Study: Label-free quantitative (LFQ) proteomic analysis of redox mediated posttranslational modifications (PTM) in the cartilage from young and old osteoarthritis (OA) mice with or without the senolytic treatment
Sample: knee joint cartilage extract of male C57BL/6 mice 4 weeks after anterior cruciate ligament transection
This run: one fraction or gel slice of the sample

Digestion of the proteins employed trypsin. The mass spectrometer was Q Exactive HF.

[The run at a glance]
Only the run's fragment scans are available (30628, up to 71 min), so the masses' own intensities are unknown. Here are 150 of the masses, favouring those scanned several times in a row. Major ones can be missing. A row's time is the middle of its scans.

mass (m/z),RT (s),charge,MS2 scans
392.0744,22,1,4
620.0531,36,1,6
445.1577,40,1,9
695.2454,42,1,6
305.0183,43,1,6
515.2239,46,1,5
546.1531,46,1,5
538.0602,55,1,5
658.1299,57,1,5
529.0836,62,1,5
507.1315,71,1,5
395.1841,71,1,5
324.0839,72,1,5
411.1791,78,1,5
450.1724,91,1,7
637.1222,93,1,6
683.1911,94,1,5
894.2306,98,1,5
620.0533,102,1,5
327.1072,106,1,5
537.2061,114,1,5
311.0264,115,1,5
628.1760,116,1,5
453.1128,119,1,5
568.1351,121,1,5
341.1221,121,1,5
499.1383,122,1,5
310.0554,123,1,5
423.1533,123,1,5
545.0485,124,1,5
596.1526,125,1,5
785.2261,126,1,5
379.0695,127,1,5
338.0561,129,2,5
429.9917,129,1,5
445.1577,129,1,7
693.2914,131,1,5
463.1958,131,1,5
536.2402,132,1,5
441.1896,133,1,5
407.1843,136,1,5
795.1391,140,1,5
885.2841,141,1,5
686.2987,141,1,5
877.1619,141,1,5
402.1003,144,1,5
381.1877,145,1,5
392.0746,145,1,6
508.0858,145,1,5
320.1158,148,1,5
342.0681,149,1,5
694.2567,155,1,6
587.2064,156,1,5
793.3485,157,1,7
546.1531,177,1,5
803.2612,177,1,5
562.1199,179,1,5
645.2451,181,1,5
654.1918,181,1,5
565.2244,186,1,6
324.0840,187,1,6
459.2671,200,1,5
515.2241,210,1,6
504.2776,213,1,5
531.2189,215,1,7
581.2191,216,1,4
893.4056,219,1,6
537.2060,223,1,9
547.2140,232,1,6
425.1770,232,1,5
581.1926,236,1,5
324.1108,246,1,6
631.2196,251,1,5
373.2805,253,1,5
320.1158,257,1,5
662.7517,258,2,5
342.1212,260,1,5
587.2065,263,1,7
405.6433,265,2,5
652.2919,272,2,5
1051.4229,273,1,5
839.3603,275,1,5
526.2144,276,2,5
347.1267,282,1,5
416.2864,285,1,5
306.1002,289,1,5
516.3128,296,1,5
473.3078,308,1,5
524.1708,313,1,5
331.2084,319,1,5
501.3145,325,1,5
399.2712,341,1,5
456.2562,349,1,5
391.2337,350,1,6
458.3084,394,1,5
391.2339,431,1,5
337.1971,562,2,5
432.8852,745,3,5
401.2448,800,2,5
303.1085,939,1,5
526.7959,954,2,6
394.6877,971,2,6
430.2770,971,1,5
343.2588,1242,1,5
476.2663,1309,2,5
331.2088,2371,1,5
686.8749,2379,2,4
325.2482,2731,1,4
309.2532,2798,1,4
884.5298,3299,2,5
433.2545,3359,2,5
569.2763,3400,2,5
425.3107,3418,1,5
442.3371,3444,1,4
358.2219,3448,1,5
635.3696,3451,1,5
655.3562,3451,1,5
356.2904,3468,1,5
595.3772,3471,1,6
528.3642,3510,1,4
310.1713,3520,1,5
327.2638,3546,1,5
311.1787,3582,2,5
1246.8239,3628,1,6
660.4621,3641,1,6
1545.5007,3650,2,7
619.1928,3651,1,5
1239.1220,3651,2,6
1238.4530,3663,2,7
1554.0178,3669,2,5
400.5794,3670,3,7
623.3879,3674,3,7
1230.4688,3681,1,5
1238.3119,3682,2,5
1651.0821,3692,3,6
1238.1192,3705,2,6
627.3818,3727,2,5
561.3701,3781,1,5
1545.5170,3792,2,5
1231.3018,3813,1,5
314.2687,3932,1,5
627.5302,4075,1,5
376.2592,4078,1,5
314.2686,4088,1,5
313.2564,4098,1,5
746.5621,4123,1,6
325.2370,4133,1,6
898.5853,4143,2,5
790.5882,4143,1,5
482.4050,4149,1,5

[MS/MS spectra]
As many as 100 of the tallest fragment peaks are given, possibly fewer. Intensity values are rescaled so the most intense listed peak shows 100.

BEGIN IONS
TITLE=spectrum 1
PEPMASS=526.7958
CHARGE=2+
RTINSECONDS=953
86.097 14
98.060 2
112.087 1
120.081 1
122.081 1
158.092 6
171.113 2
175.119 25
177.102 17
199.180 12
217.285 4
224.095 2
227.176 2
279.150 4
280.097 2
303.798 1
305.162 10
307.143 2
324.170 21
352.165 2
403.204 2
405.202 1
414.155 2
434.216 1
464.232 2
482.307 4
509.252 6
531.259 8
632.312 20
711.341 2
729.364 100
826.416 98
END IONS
Possible sequences:
#1 LLPPTQNNR - near certain, 99%
From: Collagen alpha-1(VI) chain (Col6a1, Q04857)
Fragment matches:
- immonium L/I, 86.10
- immonium R-NH3, 112.09
- y1-NH3, 158.09
- y1, 175.12
- a2, 199.18
- b2, 227.18
- y3, 403.20
- y7-NH3++, 405.20
- y4, 531.26
- y5, 632.31
- y6, 729.36
- y7, 826.42

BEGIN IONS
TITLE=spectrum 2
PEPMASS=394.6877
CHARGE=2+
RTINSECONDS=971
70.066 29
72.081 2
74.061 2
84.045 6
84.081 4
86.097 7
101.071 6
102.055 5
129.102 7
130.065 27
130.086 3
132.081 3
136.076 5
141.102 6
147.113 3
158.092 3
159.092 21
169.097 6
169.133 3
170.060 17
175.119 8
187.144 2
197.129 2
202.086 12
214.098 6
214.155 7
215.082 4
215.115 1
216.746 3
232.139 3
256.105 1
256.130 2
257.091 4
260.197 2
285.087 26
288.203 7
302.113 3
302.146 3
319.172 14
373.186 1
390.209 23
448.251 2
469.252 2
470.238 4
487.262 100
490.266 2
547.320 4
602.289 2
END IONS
Possible sequences:
#1 WDPASGR - near certain, 99%
From: Collagen alpha-1(XII) chain (Col12a1, Q60847)
Fragment matches:
- immonium P, 70.07
- internal-PA-CO, 141.10
- y1-NH3, 158.09
- immonium W, 159.09
- internal-PA, 169.10
- y1, 175.12
- y2-NH3, 215.12
- y2, 232.14
- internal-PAS, 256.13
- b2, 302.11
- y3-NH3, 302.15
- y3, 319.17
- y4-NH3, 373.19
- y4, 390.21
- y5-H2O, 469.25
- y5-NH3, 470.24
- y5, 487.26
- y6, 602.29

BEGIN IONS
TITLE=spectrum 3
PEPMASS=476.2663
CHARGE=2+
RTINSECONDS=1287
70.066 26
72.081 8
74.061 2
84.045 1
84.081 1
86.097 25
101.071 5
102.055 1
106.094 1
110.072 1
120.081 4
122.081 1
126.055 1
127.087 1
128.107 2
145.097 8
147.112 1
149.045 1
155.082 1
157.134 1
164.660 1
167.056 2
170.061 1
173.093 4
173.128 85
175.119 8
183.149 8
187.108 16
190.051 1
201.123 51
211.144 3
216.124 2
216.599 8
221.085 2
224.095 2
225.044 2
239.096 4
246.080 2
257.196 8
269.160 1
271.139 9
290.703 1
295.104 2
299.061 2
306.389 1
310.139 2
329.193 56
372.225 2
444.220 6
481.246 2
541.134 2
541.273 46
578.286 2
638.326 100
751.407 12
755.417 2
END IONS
Possible sequences:
#1 TVLPPDGPR - near certain, 99%
From: Serotransferrin (Tf, Q921I1)
Fragment matches:
- immonium P, 70.07
- immonium V, 72.08
- a1, 74.06
- immonium L/I, 86.10
- internal-GP-CO, 127.09
- internal-GP, 155.08
- a2, 173.13
- y1, 175.12
- internal-LP-CO, 183.15
- b2, 201.12
- internal-LP, 211.14
- y5++, 271.14
- internal-PPD, 310.14
- y3, 329.19
- y4, 444.22
- y5, 541.27
- y6, 638.33
- y7, 751.41

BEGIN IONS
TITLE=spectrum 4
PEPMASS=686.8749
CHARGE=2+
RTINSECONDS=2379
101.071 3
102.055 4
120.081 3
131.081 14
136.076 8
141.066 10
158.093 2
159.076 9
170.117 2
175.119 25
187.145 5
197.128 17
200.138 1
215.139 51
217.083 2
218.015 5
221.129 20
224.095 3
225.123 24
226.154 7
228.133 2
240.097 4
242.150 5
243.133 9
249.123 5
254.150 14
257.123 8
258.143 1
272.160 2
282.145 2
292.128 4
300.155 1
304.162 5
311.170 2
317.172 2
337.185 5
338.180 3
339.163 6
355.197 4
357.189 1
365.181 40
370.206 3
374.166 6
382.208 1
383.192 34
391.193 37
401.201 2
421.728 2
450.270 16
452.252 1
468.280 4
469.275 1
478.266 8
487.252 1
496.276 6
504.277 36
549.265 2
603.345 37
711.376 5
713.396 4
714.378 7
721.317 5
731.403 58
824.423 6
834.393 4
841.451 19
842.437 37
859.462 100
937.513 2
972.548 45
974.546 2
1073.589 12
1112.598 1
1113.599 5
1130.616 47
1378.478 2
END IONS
Possible sequences:
#1 ELGTIQQVISER - near certain, 99%
From: Collagen alpha-3(VI) chain (Col6a3, E9PWQ3)
Fragment matches:
- immonium Q, 101.07
- a1, 102.06
- internal-GT-CO, 131.08
- internal-GT-H2O, 141.07
- y1-NH3, 158.09
- internal-GT, 159.08
- y1, 175.12
- internal-QV-CO, 200.14
- a2, 215.14
- internal-SE, 217.08
- b2-H2O, 225.12
- internal-QV, 228.13
- internal-IQ, 242.15
- b2, 243.13
- internal-QQ, 257.12
- a3, 272.16
- b3-H2O, 282.15
- b3, 300.16
- y2, 304.16
- internal-IQQ, 370.21
- y3-NH3, 374.17
- b4-H2O, 383.19
- y3, 391.19
- b4, 401.20
- internal-IQQV, 469.28
- y8-NH3++, 478.27
- y4-NH3, 487.25
- b5-H2O, 496.28
- y4, 504.28
- y5, 603.35
- y6-H2O, 713.40
- y6-NH3, 714.38
- y6, 731.40
- y7-H2O, 841.45
- y7-NH3, 842.44
- y7, 859.46
- y8, 972.55
- y9, 1073.59
- y10-H2O, 1112.60
- y10-NH3, 1113.60
- y10, 1130.62

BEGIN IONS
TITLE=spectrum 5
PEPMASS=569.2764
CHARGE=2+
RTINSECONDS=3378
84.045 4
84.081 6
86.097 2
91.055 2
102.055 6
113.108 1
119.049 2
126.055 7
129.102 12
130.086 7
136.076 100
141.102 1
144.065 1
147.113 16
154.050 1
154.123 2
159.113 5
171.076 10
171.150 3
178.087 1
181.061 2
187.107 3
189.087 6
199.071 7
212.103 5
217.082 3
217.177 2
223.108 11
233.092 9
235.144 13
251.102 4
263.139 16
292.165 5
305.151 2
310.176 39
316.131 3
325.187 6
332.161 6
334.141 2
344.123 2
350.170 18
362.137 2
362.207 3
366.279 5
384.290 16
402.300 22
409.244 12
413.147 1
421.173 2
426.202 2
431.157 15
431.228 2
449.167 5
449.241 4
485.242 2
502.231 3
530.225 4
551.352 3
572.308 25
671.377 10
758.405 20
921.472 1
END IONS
Possible sequences:
#1 ESYSVYVYK - near certain, 99%
From: Histone H2B type 1-C/E/G (H2bc4, Q6ZWY9) (or a close relative)
Fragment matches:
- immonium E-H2O, 84.05
- immonium K-NH3, 84.08
- a1, 102.06
- y1-H2O, 129.10
- y1-NH3, 130.09
- immonium Y, 136.08
- y1, 147.11
- internal-SV-CO, 159.11
- internal-SV, 187.11
- a2, 189.09
- b2-H2O, 199.07
- b2, 217.08
- internal-SY-CO, 223.11
- internal-SY-H2O, 233.09
- internal-VY-CO, 235.14
- internal-SY, 251.10
- internal-VY, 263.14
- y2-H2O, 292.17
- y2, 310.18
- internal-YSV-H2O, 332.16
- internal-YSV, 350.17
- b3-H2O, 362.14
- internal-VYV, 362.21
- y3, 409.24
- internal-YVY, 426.20
- b4-H2O, 449.17
- internal-SVYV, 449.24
- y4, 572.31
- y5, 671.38
- y6, 758.41
- y7, 921.47

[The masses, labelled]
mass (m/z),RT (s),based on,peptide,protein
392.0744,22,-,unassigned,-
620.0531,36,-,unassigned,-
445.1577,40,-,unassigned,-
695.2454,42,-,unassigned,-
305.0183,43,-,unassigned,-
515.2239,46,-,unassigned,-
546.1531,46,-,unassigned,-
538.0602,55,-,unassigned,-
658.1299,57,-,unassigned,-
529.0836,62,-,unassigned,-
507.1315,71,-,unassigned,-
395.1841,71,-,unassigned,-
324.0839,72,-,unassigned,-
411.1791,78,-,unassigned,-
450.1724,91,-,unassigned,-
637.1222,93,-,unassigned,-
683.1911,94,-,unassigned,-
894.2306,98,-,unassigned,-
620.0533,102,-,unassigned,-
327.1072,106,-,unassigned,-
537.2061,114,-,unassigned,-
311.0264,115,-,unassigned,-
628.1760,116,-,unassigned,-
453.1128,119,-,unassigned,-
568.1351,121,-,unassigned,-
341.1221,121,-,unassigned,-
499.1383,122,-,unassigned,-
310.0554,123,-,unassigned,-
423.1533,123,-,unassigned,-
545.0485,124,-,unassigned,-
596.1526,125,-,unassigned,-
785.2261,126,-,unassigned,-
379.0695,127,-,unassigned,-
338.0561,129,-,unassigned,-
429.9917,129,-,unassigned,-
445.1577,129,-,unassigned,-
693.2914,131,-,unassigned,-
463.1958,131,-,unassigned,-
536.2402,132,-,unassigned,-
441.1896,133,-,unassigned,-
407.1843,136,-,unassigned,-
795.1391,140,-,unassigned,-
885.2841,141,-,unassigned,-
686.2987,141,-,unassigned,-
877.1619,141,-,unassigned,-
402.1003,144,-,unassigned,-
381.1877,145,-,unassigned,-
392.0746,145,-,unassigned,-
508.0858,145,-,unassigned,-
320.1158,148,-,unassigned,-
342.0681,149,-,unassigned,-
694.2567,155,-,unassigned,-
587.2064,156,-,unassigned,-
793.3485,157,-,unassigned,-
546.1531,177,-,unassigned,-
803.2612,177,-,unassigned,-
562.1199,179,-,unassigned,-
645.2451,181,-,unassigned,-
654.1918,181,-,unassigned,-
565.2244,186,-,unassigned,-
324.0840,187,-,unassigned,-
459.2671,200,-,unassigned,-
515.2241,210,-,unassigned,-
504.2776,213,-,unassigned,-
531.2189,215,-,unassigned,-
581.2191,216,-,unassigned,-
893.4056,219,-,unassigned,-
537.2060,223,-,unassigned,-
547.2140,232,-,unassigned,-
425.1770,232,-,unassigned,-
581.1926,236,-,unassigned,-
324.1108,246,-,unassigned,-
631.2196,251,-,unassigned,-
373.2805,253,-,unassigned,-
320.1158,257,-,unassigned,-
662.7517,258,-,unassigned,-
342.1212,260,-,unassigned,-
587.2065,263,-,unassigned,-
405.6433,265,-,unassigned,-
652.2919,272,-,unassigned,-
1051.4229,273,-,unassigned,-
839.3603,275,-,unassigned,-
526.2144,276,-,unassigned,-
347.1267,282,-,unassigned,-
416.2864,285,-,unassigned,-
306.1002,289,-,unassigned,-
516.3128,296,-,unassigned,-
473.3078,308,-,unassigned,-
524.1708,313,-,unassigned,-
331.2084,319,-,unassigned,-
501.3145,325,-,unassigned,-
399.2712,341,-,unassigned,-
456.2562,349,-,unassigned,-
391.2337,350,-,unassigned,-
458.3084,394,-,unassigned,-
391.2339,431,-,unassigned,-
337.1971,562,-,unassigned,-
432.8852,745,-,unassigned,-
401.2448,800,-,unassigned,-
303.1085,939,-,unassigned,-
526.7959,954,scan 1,LLPPTQNNR,Col6a1
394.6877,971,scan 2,WDPASGR,Col12a1
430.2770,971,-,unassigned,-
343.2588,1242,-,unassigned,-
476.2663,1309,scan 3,TVLPPDGPR,Tf
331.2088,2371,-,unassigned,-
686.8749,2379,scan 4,ELGTIQQVISER,Col6a3
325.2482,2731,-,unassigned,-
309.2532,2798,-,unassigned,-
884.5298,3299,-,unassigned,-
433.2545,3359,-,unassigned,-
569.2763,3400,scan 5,ESYSVYVYK,H2bc4 (or a close relative)
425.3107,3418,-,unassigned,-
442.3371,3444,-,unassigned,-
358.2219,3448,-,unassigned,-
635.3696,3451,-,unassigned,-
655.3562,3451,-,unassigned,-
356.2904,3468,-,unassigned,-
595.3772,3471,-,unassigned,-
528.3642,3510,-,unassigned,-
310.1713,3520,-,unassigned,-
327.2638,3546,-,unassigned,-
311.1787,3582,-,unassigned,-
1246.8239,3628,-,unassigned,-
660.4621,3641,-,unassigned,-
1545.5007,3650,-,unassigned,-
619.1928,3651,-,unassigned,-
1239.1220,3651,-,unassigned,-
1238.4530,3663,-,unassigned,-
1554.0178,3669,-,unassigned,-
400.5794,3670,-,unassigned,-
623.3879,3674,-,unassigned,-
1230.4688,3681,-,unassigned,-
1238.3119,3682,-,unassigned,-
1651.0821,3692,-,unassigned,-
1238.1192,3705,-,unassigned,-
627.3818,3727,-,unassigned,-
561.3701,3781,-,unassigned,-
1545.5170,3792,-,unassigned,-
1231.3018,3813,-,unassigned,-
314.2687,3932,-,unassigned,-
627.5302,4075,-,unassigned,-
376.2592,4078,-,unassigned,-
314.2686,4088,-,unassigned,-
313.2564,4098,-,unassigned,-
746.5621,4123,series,"likely a PEG-type polymer or detergent, one of a series with steps of C2H4O",-
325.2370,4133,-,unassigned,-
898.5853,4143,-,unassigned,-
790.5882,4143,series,"likely a PEG-type polymer or detergent, one of a series with steps of C2H4O",-
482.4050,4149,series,"likely a PEG-type polymer or detergent, one of a series with steps of C2H4O",-

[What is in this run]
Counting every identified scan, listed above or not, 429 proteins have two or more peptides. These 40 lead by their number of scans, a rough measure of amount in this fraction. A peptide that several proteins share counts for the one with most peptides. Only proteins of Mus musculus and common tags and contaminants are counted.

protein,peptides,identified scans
"Titin (Ttn, A2ASS6)",480,614
"Collagen alpha-3(VI) chain (Col6a3, E9PWQ3)",118,271
"Collagen alpha-1(XII) chain (Col12a1, Q60847)",124,264
"Myosin-4 (Myh4, Q5SX39)",112,257
"Fibronectin (Fn1, P11276)",70,152
"Albumin (Alb, P07724)",46,140
"Collagen alpha-1(VI) chain (Col6a1, Q04857)",26,65
"Serotransferrin (Tf, Q921I1)",30,62
"Basement membrane-specific heparan sulfate proteoglycan core protein (Hspg2, E9PZ16)",47,60
"Alpha-actinin-3 (Actn3, O88990)",36,60
"Tenascin (Tnc, Q80YX1)",33,48
"Collagen alpha-1(XIV) chain (Col14a1, Q80X19)",32,47
"Lactotransferrin (Ltf, P08071)",29,46
"Chitinase-like protein 3 (Chil3, O35744)",17,44
"Myosin-1 (Myh1, Q5SX40)",25,42
"Plectin (Plec, Q9QXS1)",34,40
"Pregnancy zone protein (Pzp, Q61838)",29,39
"Collagen alpha-2(VI) chain (Col6a2, Q02788)",17,39
"Aggrecan core protein (Acan, Q61282)",23,38
"Plastin-2 (Lcp1, Q61233)",21,37
"Histone H4 (H4c1, P62806)",5,36
"Myosin-binding protein C, fast-type (Mybpc2, Q5XKE0)",24,34
"Myeloperoxidase (Mpo, P11247)",19,34
"Actin, cytoplasmic 2 (Actg1, P63260) (or a close relative)",16,34
"Fibrinogen beta chain (Fgb, Q8K0E8)",15,33
"Actin, alpha skeletal muscle (Acta1, P68134) (or a close relative)",12,33
"Histone H2B type 1-C/E/G (H2bc4, Q6ZWY9) (or a close relative)",9,33
"Myomesin 2 (Myom2, Q14BI5)",20,32
"Filamin-A (Flna, Q8BTM8)",25,31
"Myosin-9 (Myh9, Q8VDD5)",21,30
"Chondroadherin (Chad, O55226)",16,30
"Tropomyosin alpha-1 chain (Tpm1, P58771)",15,30
"Complement C3 (C3, P01027)",24,29
"Cartilage oligomeric matrix protein (Comp, Q9R0G6)",21,29
"Periostin (Postn, Q62009)",16,29
"Prelamin-A/C (Lmna, P48678)",17,28
"Vimentin (Vim, P20152)",17,28
"Hemoglobin subunit beta-1 (Hbb-b1, P02088)",11,28
"Fibrillin-1 (Fbn1, Q61554)",24,27
"Lumican (Lum, P51885)",10,27